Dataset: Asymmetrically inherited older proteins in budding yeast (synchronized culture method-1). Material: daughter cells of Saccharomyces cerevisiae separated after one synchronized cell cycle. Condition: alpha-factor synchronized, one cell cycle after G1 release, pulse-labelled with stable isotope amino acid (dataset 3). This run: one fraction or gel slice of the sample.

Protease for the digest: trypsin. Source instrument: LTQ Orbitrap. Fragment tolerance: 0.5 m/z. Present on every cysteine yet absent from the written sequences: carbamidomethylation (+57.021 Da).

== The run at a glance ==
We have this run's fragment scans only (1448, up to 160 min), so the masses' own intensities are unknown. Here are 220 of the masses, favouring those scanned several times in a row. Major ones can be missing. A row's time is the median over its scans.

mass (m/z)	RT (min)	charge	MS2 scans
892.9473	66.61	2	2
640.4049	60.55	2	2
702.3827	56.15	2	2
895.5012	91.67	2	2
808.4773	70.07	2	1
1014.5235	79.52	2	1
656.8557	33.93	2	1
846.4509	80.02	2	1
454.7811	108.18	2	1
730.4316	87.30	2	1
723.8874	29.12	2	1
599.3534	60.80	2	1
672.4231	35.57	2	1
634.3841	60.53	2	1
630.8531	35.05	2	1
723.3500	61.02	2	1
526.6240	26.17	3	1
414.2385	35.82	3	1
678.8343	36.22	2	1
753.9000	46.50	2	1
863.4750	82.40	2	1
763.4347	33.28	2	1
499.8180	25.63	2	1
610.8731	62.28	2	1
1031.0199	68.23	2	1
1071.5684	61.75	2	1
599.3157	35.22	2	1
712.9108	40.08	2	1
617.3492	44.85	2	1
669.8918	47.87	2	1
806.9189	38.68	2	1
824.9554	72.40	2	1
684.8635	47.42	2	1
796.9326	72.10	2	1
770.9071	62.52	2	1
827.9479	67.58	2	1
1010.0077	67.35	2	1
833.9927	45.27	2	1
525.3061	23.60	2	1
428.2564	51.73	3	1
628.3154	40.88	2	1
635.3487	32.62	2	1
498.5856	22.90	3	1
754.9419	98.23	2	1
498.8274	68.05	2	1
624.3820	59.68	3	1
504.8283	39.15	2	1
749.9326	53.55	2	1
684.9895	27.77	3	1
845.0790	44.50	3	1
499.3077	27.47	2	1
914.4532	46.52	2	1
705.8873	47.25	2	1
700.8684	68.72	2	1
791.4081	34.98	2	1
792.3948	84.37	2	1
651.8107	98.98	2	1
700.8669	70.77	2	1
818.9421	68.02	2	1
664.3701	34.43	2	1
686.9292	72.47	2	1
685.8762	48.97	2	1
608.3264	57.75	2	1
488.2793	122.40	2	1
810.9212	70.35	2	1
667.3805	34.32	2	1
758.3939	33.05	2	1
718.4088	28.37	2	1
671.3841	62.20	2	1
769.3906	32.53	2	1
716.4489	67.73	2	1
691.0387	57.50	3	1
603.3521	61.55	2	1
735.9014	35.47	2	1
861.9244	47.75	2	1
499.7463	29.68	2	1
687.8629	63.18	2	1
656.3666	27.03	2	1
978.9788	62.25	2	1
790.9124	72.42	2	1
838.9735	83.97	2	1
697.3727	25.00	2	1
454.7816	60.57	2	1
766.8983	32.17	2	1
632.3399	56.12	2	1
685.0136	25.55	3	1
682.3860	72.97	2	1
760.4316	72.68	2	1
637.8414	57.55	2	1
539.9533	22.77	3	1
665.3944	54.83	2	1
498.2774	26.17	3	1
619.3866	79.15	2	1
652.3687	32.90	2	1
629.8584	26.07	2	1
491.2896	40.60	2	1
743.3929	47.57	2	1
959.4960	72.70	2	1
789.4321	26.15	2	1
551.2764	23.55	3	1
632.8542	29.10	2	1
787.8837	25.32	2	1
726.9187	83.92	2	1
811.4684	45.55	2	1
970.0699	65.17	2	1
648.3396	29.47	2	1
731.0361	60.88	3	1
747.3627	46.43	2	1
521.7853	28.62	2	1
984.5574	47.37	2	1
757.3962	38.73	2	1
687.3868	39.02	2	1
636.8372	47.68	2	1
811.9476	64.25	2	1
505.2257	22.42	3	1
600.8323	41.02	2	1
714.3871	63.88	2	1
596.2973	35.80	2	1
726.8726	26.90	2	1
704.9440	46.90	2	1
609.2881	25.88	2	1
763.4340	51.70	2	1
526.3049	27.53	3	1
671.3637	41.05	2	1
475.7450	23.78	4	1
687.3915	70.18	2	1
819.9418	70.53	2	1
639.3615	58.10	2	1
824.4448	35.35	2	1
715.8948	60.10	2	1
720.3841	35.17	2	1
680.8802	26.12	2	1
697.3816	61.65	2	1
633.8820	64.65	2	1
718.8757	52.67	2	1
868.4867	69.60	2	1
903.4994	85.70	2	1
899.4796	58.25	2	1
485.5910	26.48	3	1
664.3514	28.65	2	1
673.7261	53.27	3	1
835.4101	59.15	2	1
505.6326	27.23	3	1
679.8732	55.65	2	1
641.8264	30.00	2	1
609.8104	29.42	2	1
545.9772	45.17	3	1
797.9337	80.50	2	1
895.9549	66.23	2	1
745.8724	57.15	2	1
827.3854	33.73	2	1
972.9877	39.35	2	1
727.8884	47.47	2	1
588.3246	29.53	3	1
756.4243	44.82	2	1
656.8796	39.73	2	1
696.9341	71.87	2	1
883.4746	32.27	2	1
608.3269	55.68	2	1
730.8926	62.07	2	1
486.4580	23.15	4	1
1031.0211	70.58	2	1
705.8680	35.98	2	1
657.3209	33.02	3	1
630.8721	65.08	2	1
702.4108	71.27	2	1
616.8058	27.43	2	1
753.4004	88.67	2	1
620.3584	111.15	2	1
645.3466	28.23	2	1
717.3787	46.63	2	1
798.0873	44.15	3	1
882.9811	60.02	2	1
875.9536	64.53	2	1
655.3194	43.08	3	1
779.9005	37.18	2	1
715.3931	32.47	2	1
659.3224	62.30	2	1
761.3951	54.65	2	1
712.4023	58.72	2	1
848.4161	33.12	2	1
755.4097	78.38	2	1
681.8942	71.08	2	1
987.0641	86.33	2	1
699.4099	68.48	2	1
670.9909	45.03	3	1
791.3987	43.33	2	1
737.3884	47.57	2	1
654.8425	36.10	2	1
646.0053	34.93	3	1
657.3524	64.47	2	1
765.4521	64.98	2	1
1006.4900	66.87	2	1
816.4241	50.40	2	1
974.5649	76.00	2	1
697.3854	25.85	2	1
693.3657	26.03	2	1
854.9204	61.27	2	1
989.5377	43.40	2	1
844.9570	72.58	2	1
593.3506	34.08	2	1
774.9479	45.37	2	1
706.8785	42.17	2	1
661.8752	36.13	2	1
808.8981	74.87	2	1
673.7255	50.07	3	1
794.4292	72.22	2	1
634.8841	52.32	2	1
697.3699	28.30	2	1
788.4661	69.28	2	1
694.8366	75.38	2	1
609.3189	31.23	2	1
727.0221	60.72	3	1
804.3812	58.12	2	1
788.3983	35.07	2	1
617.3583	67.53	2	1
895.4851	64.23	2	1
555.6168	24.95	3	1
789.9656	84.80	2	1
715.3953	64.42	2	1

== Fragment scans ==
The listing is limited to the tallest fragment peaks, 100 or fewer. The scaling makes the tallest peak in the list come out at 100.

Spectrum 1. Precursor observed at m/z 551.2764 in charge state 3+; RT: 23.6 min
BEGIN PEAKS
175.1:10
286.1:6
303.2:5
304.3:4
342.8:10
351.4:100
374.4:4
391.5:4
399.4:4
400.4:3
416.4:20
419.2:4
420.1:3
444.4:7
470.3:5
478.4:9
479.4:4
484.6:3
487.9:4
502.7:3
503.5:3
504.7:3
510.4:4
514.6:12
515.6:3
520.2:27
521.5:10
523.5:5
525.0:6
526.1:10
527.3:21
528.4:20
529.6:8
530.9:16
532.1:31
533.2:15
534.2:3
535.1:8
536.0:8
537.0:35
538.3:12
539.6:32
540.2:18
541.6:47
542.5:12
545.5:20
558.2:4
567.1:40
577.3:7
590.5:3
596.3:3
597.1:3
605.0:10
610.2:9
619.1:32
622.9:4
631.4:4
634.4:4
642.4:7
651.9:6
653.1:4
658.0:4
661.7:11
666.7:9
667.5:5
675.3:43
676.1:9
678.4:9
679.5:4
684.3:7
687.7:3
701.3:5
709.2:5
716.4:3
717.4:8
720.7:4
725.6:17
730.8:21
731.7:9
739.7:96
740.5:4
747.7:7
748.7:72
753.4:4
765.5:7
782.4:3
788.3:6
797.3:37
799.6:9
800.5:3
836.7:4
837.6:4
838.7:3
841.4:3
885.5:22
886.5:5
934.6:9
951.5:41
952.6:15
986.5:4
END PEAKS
Call: RFSEGTSADREIQR
Confidence: near certain
Marked peaks: 175.1 (y1), 303.2 (y2), 416.4 (y3), 351.4 (y5(2+)), 538.3 (y9(2+)), 567.1 (y10(2+)), 748.7 (y13(2+)), 391.5 (b3), 520.2 (b4), 577.3 (b5), 678.4 (b6), 765.5 (b7), 951.5 (b9), 619.1 (b11(2+)), 739.7 (b13(2+)), 527.3 (y4-H2O), 799.6 (y6-NH3), 675.3 (y12(2+) or b12(2+)), 679.5 (b6 iso1), 800.5 (y6-NH3 iso1), 952.6 (b9 iso1)

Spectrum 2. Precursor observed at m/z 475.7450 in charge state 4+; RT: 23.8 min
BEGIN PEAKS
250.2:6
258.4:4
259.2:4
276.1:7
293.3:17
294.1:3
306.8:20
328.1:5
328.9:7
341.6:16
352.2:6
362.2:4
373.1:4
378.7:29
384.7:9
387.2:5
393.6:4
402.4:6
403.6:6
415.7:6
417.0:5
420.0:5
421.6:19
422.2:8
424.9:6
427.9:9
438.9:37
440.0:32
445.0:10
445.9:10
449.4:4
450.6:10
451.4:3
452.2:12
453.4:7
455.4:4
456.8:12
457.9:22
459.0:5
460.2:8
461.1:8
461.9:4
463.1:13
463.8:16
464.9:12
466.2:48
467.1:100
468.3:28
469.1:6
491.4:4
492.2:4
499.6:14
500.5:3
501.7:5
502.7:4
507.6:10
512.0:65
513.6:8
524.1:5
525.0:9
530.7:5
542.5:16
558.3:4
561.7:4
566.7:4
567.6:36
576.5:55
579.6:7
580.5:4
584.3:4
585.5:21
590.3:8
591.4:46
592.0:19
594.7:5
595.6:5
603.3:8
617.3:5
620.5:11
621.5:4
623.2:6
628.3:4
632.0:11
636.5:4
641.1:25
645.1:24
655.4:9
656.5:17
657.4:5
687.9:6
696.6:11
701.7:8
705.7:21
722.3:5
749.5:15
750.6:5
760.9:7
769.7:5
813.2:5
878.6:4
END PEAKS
Call: KFSQEEESGHEIPVKR
Confidence: near certain
Marked peaks: 576.5 (y10(2+)), 384.7 (y10(3+)), 641.1 (y11(2+)), 427.9 (y11(3+)), 705.7 (y12(2+)), 542.5 (y14(3+)), 591.4 (y15(3+)), 276.1 (b2), 491.4 (b4), 620.5 (b5), 749.5 (b6), 645.1 (b11(2+)), 701.7 (b12(2+)), 603.3 (b5-NH3), 512.0 (y9(2+) or b9(2+)), 621.5 (b5 iso1), 750.6 (b6 iso1)

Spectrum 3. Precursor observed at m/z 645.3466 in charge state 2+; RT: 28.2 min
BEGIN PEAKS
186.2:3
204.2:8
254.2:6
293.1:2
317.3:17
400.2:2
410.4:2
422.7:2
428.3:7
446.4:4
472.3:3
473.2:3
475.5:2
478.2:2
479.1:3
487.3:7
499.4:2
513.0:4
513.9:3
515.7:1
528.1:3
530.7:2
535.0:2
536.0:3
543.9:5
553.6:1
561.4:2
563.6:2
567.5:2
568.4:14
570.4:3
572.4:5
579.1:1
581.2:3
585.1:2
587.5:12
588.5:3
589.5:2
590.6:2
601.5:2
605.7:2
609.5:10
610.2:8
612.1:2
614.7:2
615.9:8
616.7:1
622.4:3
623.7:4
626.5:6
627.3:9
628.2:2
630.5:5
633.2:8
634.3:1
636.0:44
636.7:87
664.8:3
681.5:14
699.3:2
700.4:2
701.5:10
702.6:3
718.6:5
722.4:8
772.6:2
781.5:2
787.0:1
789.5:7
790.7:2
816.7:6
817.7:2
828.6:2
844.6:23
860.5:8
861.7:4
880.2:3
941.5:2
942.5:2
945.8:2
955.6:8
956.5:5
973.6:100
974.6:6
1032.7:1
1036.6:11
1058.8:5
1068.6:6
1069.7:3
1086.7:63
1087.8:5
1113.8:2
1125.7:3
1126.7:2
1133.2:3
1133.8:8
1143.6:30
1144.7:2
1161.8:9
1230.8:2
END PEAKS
Call: RPANEIYEIGK
Confidence: near certain
Marked peaks: 204.2 (y2), 317.3 (y3), 446.4 (y4), 609.5 (y5), 722.4 (y6), 1036.6 (y9), 1133.8 (y10), 254.2 (b2), 568.4 (b5), 681.5 (b6), 844.6 (b7), 973.6 (b8), 1086.7 (b9), 1143.6 (b10), 186.2 (y2-H2O), 428.3 (y4-H2O), 955.6 (b8-H2O), 1068.6 (b9-H2O), 1125.7 (b10-H2O), 636.7 (p-H2O(2+)), 974.6 (b8 iso1), 1087.8 (b9 iso1), 1144.7 (b10 iso1)

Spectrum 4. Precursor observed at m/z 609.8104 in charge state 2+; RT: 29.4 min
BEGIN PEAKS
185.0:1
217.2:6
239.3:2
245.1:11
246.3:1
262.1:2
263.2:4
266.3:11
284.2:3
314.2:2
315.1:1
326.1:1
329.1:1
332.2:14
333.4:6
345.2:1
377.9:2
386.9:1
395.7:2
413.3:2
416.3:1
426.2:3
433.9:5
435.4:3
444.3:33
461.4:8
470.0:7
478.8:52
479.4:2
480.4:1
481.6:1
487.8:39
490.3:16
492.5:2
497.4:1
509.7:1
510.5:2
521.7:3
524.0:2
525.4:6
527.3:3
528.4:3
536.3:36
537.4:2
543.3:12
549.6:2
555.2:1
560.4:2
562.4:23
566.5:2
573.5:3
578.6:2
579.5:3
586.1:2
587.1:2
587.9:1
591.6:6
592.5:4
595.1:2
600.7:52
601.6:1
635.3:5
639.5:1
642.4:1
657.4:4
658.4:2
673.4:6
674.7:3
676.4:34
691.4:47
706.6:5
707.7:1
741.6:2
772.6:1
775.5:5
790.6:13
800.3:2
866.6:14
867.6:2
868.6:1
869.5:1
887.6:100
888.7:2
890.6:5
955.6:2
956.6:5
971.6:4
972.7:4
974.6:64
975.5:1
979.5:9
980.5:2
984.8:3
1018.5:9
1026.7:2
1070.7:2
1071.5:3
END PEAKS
Call: FPSPVETQSAR
Confidence: near certain
Marked peaks: 461.4 (y4), 562.4 (y5), 691.4 (y6), 790.6 (y7), 887.6 (y8), 974.6 (y9), 487.8 (y9(2+)), 536.3 (y10(2+)), 245.1 (b2), 332.2 (b3), 528.4 (b5), 657.4 (b6), 673.4 (y6-H2O), 955.6 (b9-H2O), 217.2 (a2), 444.3 (y8(2+) or y4-NH3), 600.7 (p-H2O(2+)), 658.4 (b6 iso1), 888.7 (y8 iso1), 975.5 (y9 iso1)

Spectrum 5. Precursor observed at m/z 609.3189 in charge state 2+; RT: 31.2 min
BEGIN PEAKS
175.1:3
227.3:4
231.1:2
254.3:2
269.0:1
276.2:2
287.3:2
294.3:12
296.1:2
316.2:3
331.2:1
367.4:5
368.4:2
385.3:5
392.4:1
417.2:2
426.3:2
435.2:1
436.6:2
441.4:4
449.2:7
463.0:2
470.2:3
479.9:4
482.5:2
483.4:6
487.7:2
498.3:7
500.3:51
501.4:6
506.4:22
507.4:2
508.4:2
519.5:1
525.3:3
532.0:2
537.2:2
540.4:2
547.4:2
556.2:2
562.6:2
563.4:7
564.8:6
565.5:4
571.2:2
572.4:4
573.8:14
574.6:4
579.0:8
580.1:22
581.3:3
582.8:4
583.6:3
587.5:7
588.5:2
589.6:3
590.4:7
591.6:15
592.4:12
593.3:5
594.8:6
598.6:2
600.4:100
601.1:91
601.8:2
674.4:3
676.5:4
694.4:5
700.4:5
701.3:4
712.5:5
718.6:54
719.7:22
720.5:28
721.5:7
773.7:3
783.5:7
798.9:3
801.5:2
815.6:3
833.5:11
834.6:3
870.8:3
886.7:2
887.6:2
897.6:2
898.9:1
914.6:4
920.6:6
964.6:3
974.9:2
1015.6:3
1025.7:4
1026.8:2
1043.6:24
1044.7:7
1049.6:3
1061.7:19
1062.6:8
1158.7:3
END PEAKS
Call: RPMDLSTIER
Confidence: near certain
Marked peaks: 718.6 (y6), 833.5 (y7), 964.6 (y8), 1061.7 (y9), 385.3 (b3), 500.3 (b4), 801.5 (b7), 914.6 (b8), 1043.6 (b9), 587.5 (y5-H2O), 294.3 (y5-H2O(2+)), 783.5 (b7-H2O), 1025.7 (b9-H2O), 1015.6 (a9), 600.4 (p-H2O(2+)), 588.5 (y5-H2O iso1), 719.7 (y6 iso1), 834.6 (y7 iso1), 1026.8 (b9-H2O iso1), 1044.7 (b9 iso1), 1062.6 (y9 iso1)

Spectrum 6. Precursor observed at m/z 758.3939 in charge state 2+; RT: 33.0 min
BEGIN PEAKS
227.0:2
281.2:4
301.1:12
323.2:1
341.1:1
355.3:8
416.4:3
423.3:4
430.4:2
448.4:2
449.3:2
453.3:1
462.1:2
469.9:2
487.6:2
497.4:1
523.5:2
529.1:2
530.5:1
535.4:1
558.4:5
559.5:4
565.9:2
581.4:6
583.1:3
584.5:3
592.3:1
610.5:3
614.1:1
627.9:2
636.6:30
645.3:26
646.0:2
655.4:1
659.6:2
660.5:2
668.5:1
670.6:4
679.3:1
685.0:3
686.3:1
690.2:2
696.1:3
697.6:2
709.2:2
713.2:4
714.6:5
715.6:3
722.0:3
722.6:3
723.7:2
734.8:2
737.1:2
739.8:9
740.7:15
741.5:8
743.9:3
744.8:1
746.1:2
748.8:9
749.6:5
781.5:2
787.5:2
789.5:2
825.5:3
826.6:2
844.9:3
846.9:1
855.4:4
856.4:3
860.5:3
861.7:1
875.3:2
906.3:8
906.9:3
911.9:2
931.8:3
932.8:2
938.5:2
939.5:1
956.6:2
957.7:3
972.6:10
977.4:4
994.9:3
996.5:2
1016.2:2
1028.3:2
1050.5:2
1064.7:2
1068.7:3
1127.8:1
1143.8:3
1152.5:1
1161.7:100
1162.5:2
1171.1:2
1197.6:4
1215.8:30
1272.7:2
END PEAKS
Call: IIQPSASDQQFPGK
Confidence: near certain
Marked peaks: 301.1 (y3), 448.4 (y4), 977.4 (y9), 1161.7 (y11), 581.4 (y11(2+)), 645.3 (y12(2+)), 355.3 (b3), 610.5 (b6), 697.6 (b7), 1068.7 (b10), 1215.8 (b11), 558.4 (y5-H2O), 636.6 (y12-H2O(2+)), 1050.5 (b10-H2O), 1197.6 (b11-H2O), 1162.5 (y11 iso1)

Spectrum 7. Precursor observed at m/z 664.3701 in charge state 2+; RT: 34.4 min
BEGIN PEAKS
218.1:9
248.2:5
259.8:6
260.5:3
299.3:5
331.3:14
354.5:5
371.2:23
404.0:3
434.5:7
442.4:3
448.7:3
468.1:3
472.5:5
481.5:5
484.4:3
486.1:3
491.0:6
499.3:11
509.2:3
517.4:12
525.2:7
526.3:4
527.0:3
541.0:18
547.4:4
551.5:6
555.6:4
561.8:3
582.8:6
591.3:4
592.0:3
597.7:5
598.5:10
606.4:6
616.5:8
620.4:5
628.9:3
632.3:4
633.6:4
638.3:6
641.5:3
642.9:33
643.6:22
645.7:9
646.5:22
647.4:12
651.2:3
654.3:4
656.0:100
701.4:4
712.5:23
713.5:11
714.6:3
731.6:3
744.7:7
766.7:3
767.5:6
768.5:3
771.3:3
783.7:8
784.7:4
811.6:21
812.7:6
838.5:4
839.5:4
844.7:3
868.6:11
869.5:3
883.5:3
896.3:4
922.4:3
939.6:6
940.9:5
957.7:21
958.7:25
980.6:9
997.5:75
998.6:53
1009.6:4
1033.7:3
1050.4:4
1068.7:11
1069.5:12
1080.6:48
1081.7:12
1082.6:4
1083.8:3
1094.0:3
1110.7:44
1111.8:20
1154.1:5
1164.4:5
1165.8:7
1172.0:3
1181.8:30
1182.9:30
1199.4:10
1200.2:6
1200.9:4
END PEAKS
Call: RVDLNNVGEIAK
Confidence: near certain
Marked peaks: 218.1 (y2), 331.3 (y3), 517.4 (y5), 616.5 (y6), 844.7 (y8), 957.7 (y9), 371.2 (b3), 484.4 (b4), 598.5 (b5), 712.5 (b6), 811.6 (b7), 868.6 (b8), 997.5 (b9), 1110.7 (b10), 1181.8 (b11), 442.4 (y4-H2O), 939.6 (y9-H2O), 980.6 (b9-NH3), 499.3 (y5-H2O or b9(2+)), 713.5 (b6 iso1), 812.7 (b7 iso1), 869.5 (b8 iso1), 998.6 (b9 iso1), 1111.8 (b10 iso1)

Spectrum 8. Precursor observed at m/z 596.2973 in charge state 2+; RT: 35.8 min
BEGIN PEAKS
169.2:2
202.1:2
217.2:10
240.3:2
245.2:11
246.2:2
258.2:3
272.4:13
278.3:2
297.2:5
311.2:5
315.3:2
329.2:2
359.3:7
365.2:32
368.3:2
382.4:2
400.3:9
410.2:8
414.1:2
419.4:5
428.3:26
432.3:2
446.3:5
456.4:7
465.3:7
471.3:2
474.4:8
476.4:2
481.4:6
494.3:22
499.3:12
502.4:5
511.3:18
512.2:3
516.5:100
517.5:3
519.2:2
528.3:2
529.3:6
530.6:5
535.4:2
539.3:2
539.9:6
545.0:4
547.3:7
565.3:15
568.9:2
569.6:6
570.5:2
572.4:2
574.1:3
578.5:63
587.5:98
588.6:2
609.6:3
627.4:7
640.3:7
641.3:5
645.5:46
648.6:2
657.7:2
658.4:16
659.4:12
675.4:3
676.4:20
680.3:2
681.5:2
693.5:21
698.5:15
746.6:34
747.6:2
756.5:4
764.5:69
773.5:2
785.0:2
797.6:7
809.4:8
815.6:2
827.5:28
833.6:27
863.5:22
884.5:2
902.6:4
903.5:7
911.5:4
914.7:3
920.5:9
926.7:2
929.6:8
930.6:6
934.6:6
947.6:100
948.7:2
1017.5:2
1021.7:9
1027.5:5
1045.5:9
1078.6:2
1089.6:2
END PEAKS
Call: LMNSTEPFPR
Confidence: near certain
Marked peaks: 272.4 (y2), 419.4 (y3), 516.5 (y4), 645.5 (y5), 746.6 (y6), 833.6 (y7), 947.6 (y8), 474.4 (y8(2+)), 539.9 (y9(2+)), 245.2 (b2), 359.3 (b3), 446.3 (b4), 547.3 (b5), 676.4 (b6), 773.5 (b7), 920.5 (b8), 499.3 (y4-NH3), 815.6 (y7-H2O), 929.6 (y8-H2O), 428.3 (b4-H2O), 529.3 (b5-H2O), 658.4 (b6-H2O), 756.5 (b7-NH3), 902.6 (b8-H2O), 903.5 (b8-NH3), 217.2 (a2), 587.5 (p-H2O(2+)), 517.5 (y4 iso1), 747.6 (y6 iso1), 948.7 (y8 iso1)

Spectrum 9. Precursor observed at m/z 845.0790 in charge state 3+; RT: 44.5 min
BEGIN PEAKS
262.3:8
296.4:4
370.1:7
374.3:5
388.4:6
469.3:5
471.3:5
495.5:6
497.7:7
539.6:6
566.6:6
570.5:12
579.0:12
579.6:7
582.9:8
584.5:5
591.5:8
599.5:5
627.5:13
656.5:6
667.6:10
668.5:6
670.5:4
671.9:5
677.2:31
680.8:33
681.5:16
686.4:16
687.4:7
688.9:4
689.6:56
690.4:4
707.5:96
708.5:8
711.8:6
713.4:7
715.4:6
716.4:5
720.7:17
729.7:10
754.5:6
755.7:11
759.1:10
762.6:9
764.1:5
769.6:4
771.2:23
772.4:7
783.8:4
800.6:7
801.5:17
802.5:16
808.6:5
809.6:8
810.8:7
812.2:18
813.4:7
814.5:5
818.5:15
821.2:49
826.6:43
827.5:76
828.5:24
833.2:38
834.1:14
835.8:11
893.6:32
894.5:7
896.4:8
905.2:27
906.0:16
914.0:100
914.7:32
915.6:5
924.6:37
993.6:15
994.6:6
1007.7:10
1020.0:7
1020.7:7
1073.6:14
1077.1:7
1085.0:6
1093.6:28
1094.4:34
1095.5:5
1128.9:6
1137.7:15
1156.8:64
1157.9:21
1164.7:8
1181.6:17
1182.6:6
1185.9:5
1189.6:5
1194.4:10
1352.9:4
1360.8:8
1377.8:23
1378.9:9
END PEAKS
Call: KSTAPSNPPIYPVSSNGEPDFSNK
Confidence: near certain
Marked peaks: 495.5 (y4), 707.5 (y6), 893.6 (y8), 1007.7 (y9), 1181.6 (y11), 1377.8 (y13), 689.6 (y13(2+)), 771.2 (y14(2+)), 827.5 (y15(2+)), 924.6 (y17(2+)), 1073.6 (y20(2+)), 388.4 (b4), 686.4 (b7), 993.6 (b10), 1156.8 (b11), 579.0 (b11(2+)), 627.5 (b12(2+)), 1352.9 (b13), 677.2 (b13(2+)), 720.7 (b14(2+)), 764.1 (b15(2+)), 821.2 (b16(2+)), 914.0 (b18(2+)), 1093.6 (b21(2+)), 1164.7 (y11-NH3), 812.2 (b16-H2O(2+)), 905.2 (b18-H2O(2+)), 818.5 (y7-H2O or y15-H2O(2+)), 1194.4 (b23(2+) or y23-H2O(2+)), 687.4 (b7 iso1), 708.5 (y6 iso1), 894.5 (y8 iso1), 994.6 (b10 iso1), 1157.9 (b11 iso1), 1182.6 (y11 iso1), 1378.9 (y13 iso1)

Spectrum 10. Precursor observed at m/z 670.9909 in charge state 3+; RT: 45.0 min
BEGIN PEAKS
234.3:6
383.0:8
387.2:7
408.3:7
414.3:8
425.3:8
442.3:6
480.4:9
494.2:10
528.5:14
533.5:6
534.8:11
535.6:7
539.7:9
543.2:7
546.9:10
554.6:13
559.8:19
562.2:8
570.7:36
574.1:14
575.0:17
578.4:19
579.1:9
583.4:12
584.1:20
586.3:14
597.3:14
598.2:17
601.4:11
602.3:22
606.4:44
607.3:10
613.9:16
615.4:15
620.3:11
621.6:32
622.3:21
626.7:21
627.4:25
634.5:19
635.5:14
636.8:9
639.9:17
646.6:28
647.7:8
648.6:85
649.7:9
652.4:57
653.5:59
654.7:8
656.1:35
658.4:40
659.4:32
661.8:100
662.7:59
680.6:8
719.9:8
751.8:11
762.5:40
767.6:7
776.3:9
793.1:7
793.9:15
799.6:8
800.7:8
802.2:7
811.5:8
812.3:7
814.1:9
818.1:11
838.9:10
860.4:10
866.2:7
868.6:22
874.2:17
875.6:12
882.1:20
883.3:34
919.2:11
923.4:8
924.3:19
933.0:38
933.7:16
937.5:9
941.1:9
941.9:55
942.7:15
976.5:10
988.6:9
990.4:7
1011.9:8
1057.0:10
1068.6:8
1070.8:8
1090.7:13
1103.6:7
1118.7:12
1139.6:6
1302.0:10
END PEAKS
Call: KFDECIQNTITDHYVK
Confidence: near certain
Marked peaks: 762.5 (y6), 875.6 (y7), 976.5 (y8), 1090.7 (y9), 868.6 (y14(2+)), 941.9 (y15(2+)), 883.3 (b14(2+)), 933.0 (b15(2+)), 776.3 (b6-NH3), 793.1 (b13-H2O(2+))

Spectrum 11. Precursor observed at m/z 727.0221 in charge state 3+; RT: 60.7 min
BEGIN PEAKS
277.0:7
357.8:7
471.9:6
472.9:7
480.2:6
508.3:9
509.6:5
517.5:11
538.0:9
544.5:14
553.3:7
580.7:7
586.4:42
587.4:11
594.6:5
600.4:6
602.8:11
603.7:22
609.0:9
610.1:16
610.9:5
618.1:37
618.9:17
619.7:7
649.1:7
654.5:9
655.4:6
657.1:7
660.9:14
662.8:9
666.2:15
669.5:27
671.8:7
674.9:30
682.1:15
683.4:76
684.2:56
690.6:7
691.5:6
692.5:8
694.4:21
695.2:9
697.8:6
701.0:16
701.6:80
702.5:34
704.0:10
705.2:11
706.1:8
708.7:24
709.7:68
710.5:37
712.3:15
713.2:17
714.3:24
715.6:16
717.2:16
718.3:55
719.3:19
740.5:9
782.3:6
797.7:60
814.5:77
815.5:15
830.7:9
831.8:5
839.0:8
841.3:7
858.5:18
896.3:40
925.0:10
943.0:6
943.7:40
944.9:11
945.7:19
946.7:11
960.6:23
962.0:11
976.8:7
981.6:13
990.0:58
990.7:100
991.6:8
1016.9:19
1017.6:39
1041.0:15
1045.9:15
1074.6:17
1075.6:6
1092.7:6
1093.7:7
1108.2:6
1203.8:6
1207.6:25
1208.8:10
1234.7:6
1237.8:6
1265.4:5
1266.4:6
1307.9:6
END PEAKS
Call: KVTGMNNLSCMEIDPSAALK
Confidence: near certain
Marked peaks: 586.4 (y6), 701.6 (y7), 814.5 (y8), 943.7 (y9), 1074.6 (y10), 538.0 (y10(2+)), 1234.7 (y11), 618.1 (y11(2+)), 718.3 (y13(2+)), 976.8 (y18(2+)), 517.5 (b5), 858.5 (b8), 945.7 (b9), 553.3 (b10(2+)), 683.4 (b12(2+)), 797.7 (b14(2+)), 925.0 (b17(2+)), 960.6 (b18(2+)), 544.5 (b10-H2O(2+)), 610.1 (b11-H2O(2+)), 587.4 (y6 iso1), 702.5 (y7 iso1), 815.5 (y8 iso1), 946.7 (b9 iso1), 1075.6 (y10 iso1)

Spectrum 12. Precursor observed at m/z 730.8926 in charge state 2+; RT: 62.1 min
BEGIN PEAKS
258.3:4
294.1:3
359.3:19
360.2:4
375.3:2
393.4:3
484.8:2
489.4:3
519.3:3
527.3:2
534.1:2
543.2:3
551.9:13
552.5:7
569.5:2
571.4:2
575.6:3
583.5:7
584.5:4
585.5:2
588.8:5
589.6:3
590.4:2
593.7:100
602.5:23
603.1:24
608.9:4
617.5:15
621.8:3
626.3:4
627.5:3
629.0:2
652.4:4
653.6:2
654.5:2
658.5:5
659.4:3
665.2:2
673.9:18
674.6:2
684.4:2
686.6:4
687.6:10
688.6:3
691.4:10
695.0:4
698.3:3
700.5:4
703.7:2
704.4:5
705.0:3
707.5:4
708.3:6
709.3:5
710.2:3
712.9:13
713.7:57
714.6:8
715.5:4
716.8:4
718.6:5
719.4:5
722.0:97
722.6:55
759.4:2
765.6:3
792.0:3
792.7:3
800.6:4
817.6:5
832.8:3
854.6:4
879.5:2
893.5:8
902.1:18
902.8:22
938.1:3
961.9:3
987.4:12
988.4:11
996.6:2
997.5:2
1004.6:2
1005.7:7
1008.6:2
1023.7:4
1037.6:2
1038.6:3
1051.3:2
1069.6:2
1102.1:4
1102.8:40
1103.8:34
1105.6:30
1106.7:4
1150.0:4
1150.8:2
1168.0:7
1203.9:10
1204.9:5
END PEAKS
Call: WATPSTVEPVVFK
Confidence: near certain
Marked peaks: 393.4 (y3), 718.6 (y6), 817.6 (y7), 1005.7 (y9), 1102.8 (y10), 551.9 (y10(2+)), 1203.9 (y11), 602.5 (y11(2+)), 258.3 (b2), 359.3 (b3), 375.3 (y3-H2O), 800.6 (y7-NH3), 593.7 (y11-H2O(2+)), 854.6 (b8-H2O), 722.0 (p-H2O(2+)), 360.2 (b3 iso1), 1103.8 (y10 iso1), 1204.9 (y11 iso1)

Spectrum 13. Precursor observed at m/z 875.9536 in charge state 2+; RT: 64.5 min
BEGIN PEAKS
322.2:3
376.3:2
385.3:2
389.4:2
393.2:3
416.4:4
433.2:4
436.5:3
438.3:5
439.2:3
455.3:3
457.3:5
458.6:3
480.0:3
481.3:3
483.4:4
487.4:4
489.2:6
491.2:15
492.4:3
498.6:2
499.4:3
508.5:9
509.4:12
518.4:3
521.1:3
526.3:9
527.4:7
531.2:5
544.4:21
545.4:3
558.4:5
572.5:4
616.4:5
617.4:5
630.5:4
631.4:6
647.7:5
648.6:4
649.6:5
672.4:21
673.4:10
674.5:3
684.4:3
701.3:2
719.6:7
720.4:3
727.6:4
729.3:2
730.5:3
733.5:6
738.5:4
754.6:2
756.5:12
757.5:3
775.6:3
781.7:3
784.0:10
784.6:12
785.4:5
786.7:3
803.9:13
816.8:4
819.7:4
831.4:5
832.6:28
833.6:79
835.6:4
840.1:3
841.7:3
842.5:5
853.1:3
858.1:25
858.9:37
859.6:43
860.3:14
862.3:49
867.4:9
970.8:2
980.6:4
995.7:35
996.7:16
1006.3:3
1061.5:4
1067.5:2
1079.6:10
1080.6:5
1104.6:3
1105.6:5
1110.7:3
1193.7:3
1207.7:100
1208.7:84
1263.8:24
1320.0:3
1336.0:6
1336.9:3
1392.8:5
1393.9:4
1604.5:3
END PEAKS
Call: LASSGQPDPLINTYFK
Confidence: near certain
Marked peaks: 457.3 (y3), 558.4 (y4), 672.4 (y5), 995.7 (y8), 1110.7 (y9), 1207.7 (y10), 1392.8 (y12), 784.0 (y14(2+)), 416.4 (b5), 544.4 (b6), 756.5 (b8), 1079.6 (b11), 1193.7 (b12), 526.3 (b6-H2O), 738.5 (b8-H2O), 867.4 (p-H2O(2+)), 545.4 (b6 iso1), 673.4 (y5 iso1), 757.5 (b8 iso1), 996.7 (y8 iso1), 1080.6 (b11 iso1), 1208.7 (y10 iso1), 1393.9 (y12 iso1)

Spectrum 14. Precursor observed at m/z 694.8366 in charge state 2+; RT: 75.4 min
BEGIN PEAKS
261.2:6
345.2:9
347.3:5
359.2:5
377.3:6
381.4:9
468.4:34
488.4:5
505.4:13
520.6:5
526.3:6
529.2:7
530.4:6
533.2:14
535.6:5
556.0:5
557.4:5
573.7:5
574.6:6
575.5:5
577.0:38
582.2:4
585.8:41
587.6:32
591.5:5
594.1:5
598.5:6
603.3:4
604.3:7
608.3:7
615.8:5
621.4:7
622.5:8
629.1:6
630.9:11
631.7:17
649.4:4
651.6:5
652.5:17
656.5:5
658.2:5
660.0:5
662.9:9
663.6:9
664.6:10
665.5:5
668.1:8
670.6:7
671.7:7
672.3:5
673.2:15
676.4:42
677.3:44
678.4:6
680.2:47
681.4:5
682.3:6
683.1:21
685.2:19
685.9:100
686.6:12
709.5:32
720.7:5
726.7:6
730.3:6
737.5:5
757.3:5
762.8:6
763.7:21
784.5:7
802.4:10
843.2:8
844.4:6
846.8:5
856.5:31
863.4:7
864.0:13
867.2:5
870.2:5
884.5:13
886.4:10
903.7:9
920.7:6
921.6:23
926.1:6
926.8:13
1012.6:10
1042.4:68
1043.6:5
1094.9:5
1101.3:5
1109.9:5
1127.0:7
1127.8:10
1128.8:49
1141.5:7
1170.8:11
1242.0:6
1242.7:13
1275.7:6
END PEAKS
Call: AFQWFGFQETK
Confidence: near certain
Marked peaks: 377.3 (y3), 505.4 (y4), 652.5 (y5), 709.5 (y6), 856.5 (y7), 1042.4 (y8), 1170.8 (y9), 585.8 (y9(2+)), 347.3 (b3), 533.2 (b4), 680.2 (b5), 737.5 (b6), 884.5 (b7), 1012.6 (b8), 1141.5 (b9), 1242.7 (b10), 359.2 (y3-H2O), 488.4 (y4-NH3), 577.0 (y9-H2O(2+)), 685.9 (p-H2O(2+)), 681.4 (b5 iso1), 1043.6 (y8 iso1)

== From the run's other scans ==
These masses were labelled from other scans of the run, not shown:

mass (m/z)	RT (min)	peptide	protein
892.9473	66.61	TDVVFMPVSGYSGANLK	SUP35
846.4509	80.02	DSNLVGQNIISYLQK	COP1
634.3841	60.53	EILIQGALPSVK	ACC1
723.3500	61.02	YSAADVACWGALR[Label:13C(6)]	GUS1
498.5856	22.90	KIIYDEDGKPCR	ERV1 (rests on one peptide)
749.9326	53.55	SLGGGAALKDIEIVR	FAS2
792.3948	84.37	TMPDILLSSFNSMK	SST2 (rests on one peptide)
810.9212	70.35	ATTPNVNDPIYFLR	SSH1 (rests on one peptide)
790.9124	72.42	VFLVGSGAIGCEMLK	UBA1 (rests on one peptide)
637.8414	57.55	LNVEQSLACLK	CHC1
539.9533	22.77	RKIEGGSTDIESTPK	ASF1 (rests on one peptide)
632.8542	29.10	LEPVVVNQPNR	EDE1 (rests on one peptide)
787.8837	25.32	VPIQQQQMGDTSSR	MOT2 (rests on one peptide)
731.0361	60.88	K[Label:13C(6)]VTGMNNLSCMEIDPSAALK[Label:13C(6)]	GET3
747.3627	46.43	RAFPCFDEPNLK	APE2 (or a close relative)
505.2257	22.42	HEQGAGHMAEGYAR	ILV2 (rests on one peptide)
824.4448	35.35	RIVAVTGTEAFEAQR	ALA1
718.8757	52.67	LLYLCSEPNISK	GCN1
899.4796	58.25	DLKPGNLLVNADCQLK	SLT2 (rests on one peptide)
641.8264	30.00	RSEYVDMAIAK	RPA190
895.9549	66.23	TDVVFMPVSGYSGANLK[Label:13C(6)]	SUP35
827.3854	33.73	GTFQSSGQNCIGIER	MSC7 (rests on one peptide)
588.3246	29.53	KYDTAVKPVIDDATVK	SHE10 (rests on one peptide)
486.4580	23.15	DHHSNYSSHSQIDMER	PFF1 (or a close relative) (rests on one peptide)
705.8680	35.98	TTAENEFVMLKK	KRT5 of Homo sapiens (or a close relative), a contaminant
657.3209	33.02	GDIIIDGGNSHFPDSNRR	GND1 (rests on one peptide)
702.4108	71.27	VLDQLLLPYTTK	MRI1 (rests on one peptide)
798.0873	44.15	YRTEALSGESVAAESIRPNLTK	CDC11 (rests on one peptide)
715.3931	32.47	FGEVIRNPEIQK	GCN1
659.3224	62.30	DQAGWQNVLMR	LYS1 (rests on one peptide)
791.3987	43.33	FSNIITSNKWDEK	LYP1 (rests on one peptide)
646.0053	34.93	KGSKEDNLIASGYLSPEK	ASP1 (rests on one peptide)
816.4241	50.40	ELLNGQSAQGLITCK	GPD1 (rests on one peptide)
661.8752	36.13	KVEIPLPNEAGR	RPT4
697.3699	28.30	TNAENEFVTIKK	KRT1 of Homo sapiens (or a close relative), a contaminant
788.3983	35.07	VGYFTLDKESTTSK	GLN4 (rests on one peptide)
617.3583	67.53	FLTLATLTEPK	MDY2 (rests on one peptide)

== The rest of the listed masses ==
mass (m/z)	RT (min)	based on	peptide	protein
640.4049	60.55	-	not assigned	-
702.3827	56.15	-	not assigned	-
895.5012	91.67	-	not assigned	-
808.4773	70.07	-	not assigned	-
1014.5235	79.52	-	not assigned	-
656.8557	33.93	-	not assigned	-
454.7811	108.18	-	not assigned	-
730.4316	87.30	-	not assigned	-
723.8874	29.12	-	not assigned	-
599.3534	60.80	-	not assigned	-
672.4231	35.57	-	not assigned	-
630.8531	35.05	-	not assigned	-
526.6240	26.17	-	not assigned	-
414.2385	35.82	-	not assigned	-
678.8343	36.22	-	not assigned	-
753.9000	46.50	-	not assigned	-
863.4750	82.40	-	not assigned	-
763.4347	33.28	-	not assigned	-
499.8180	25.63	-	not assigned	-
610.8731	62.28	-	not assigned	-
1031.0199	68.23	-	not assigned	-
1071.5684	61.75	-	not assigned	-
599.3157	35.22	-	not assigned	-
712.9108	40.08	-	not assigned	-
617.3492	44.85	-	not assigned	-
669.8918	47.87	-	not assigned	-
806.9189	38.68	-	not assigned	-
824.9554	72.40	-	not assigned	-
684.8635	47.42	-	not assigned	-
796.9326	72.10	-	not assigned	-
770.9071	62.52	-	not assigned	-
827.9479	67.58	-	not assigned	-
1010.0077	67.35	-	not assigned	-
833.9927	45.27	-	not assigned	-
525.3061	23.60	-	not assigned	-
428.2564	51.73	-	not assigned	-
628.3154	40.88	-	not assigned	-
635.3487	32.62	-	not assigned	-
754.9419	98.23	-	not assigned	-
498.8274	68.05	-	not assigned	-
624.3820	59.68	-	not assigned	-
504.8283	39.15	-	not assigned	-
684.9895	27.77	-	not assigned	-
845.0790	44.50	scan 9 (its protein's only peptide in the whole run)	KSTAPSNPPIYPVSSNGEPDFSNK	TOM70 (rests on one peptide)
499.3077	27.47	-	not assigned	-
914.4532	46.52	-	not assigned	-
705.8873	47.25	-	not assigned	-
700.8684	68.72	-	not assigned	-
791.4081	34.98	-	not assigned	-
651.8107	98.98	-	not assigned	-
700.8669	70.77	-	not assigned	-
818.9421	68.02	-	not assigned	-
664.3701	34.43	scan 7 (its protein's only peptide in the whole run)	RVDLNNVGEIAK	NTH1 (rests on one peptide)
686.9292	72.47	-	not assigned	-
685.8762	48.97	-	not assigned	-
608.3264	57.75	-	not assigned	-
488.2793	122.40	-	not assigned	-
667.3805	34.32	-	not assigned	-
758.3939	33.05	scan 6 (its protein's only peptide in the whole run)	IIQPSASDQQFPGK	TRS31 (rests on one peptide)
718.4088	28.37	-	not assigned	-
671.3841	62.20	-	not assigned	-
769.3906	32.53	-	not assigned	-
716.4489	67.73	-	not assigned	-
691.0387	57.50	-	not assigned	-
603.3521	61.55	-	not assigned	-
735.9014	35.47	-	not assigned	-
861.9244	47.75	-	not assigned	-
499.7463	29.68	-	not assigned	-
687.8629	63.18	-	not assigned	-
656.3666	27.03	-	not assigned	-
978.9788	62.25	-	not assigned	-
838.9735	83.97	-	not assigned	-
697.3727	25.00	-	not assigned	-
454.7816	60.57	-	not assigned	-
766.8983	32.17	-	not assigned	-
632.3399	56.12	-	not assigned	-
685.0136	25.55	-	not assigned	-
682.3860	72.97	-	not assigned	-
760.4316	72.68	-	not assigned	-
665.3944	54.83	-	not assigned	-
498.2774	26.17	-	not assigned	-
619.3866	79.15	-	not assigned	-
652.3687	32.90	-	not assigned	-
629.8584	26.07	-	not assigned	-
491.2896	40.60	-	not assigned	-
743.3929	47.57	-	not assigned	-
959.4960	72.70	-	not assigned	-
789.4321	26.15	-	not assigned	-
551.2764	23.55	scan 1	RFSEGTSADREIQR	RPT4
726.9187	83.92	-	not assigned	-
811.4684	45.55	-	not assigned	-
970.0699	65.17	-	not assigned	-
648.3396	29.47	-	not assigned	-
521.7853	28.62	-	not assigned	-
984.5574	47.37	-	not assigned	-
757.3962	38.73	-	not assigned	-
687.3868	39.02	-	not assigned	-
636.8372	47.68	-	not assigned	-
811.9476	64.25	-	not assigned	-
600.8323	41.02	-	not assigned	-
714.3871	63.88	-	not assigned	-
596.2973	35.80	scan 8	LMNSTEPFPR	TAL1
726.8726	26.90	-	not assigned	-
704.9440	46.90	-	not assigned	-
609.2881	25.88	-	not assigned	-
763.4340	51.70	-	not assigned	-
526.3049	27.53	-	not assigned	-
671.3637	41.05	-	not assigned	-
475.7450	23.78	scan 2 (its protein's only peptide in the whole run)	KFSQEEESGHEIPVKR	INA17 (rests on one peptide)
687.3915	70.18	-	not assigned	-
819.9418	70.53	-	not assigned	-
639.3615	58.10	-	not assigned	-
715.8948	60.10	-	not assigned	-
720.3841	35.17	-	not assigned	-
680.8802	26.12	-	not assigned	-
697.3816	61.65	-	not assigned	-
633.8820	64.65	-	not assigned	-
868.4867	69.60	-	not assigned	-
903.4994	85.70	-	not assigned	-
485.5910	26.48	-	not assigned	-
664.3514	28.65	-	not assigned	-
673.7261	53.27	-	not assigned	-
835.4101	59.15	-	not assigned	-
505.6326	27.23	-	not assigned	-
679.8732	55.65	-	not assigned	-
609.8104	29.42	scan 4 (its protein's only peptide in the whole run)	FPSPVETQSAR	BBC1 (rests on one peptide)
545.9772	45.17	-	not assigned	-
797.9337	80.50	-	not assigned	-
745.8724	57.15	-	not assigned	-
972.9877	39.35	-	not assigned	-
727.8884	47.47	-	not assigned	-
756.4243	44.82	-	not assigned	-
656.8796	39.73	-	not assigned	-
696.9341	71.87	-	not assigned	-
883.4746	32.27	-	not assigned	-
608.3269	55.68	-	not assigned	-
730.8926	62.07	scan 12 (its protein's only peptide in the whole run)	WATPSTVEPVVFK	RPG1 (rests on one peptide)
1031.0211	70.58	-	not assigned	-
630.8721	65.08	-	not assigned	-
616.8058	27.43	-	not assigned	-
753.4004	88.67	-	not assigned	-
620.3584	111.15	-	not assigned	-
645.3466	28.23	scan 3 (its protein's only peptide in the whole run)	RPANEIYEIGK	SPT6 (rests on one peptide)
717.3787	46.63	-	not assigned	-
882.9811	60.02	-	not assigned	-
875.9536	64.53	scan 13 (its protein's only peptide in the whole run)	LASSGQPDPLINTYFK	MYO5 (rests on one peptide)
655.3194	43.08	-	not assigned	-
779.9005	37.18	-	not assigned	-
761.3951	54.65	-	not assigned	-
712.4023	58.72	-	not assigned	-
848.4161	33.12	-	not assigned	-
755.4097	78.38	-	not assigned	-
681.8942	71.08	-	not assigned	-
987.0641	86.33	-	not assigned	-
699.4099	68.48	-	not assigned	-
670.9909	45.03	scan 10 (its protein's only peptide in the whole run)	KFDECIQNTITDHYVK	GLR1 (rests on one peptide)
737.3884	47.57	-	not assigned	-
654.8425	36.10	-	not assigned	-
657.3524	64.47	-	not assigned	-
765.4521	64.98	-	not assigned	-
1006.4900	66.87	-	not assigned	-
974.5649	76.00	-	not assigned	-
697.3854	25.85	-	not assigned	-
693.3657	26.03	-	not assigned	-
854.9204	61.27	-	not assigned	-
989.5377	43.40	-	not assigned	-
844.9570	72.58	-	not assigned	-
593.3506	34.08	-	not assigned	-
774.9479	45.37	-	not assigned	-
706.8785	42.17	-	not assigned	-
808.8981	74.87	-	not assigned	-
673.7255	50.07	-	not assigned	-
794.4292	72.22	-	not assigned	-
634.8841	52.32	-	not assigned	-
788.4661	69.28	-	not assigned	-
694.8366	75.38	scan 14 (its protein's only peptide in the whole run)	AFQWFGFQETK	MDN1 (rests on one peptide)
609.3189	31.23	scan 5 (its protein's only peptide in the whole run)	RPMDLSTIER	BDF1 (rests on one peptide)
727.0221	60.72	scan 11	KVTGMNNLSCMEIDPSAALK	GET3
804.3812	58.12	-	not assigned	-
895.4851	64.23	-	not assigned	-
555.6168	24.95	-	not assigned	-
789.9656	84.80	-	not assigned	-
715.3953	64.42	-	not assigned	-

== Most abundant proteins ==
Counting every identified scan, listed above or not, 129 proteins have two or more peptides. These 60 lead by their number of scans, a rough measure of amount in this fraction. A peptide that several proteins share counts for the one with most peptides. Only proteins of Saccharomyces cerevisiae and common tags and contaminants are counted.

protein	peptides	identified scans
Enolase 2 (ENO2, P00925) (or a close relative)	2	45
Phosphoglycerate kinase (PGK1, P00560)	4	42
Heat shock protein SSA2 (SSA2, P10592)	6	25
Fructose-bisphosphate aldolase (FBA1, P14540)	3	21
Phosphoglycerate mutase 1 (GPM1, P00950)	3	16
Elongation factor 1-alpha (TEF1, P02994)	4	15
Small ribosomal subunit protein eS19A (RPS19A, P07280) (or a close relative)	2	13
Ribosome-associated molecular chaperone SSB2 (SSB2, P40150)	6	10
Pyruvate decarboxylase isozyme 1 (PDC1, P06169)	5	10
Fatty acid synthase subunit alpha (FAS2, P19097)	7	9
Pyruvate kinase 1 (CDC19, P00549)	5	9
Keratin, type II cytoskeletal 1 (KRT1, P04264, Homo sapiens), a common contaminant	5	7
Small ribosomal subunit protein eS24A (RPS24A, P0CX31)	2	7
3-isopropylmalate dehydratase (LEU1, P07264)	5	6
Lysine--tRNA ligase, cytoplasmic (KRS1, P15180)	5	6
ATP-dependent 6-phosphofructokinase subunit alpha (PFK1, P16861)	5	6
Leucine--tRNA ligase, cytoplasmic (CDC60, P26637)	5	6
Elongation factor 2 (EFT1, P32324)	4	6
Cystathionine beta-synthase (CYS4, P32582)	5	5
Endoplasmic reticulum chaperone BiP (KAR2, P16474)	5	5
Heat shock protein homolog SSE1 (SSE1, P32589)	4	5
Nucleoporin NSP1 (NSP1, P14907)	4	5
Magnesium-activated aldehyde dehydrogenase, cytosolic (ALD6, P54115)	4	5
ATP-dependent 6-phosphofructokinase subunit beta (PFK2, P16862)	4	4
Importin subunit beta-4 (KAP123, P40069)	4	4
ATP-dependent RNA helicase DED1 (DED1, P06634)	4	4
Multifunctional protein URA2 (URA2, P07259)	4	4
Fatty acid synthase subunit beta (FAS1, P07149)	4	4
S-adenosylmethionine synthase 2 (SAM2, P19358) (or a close relative)	3	4
V-type proton ATPase subunit B (VMA2, P16140)	3	4
Adenosylhomocysteinase (SAH1, P39954)	3	4
Glyceraldehyde-3-phosphate dehydrogenase 3 (TDH3, P00359)	3	4
Eukaryotic peptide chain release factor GTP-binding subunit (SUP35, P05453)	2	4
Large ribosomal subunit protein eL15A (RPL15A, P05748) (or a close relative)	2	4
Small ribosomal subunit protein uS3 (RPS3, P05750)	2	4
ATP-dependent molecular chaperone HSC82 (HSC82, P15108) (or a close relative)	2	4
Large ribosomal subunit protein uL14A (RPL23A, P0CX41)	2	4
Acetyl-CoA carboxylase (ACC1, Q00955)	3	3
Serine hydroxymethyltransferase, cytosolic (SHM2, P37291)	3	3
Threonine--tRNA ligase, cytoplasmic (THS1, P04801)	3	3
Clathrin heavy chain (CHC1, P22137)	3	3
Heat shock protein 104 (HSP104, P31539)	3	3
Large ribosomal subunit protein eL20A (RPL20A, P0CX23)	3	3
Transaldolase (TAL1, P15019)	3	3
Pyruvate dehydrogenase E1 component subunit alpha, mitochondrial (PDA1, P16387)	3	3
Potassium-activated aldehyde dehydrogenase, mitochondrial (ALD4, P46367)	3	3
ATP synthase subunit beta, mitochondrial (ATP2, P00830)	3	3
Cell division control protein 48 (CDC48, P25694)	3	3
Cystathionine gamma-lyase (CYS3, P31373)	3	3
Phosphoribosylformylglycinamidine synthase (ADE6, P38972)	3	3
Eukaryotic translation initiation factor 3 subunit I (TIF34, P40217)	2	3
Heat shock protein 60, mitochondrial (HSP60, P19882)	2	3
Peroxiredoxin AHP1 (AHP1, P38013)	2	3
Large ribosomal subunit protein uL1A (RPL1A, P0CX43)	2	3
2-oxoglutarate dehydrogenase, mitochondrial (KGD1, P20967)	2	3
Small ribosomal subunit protein eS21A (RPS21A, P0C0V8) (or a close relative)	2	3
Small ribosomal subunit protein eS1B (RPS1B, P23248)	2	3
Ketol-acid reductoisomerase, mitochondrial (ILV5, P06168)	2	3
Large ribosomal subunit protein uL11A (RPL12A, P0CX53)	2	3
Large ribosomal subunit protein uL13A (RPL16A, P26784)	2	3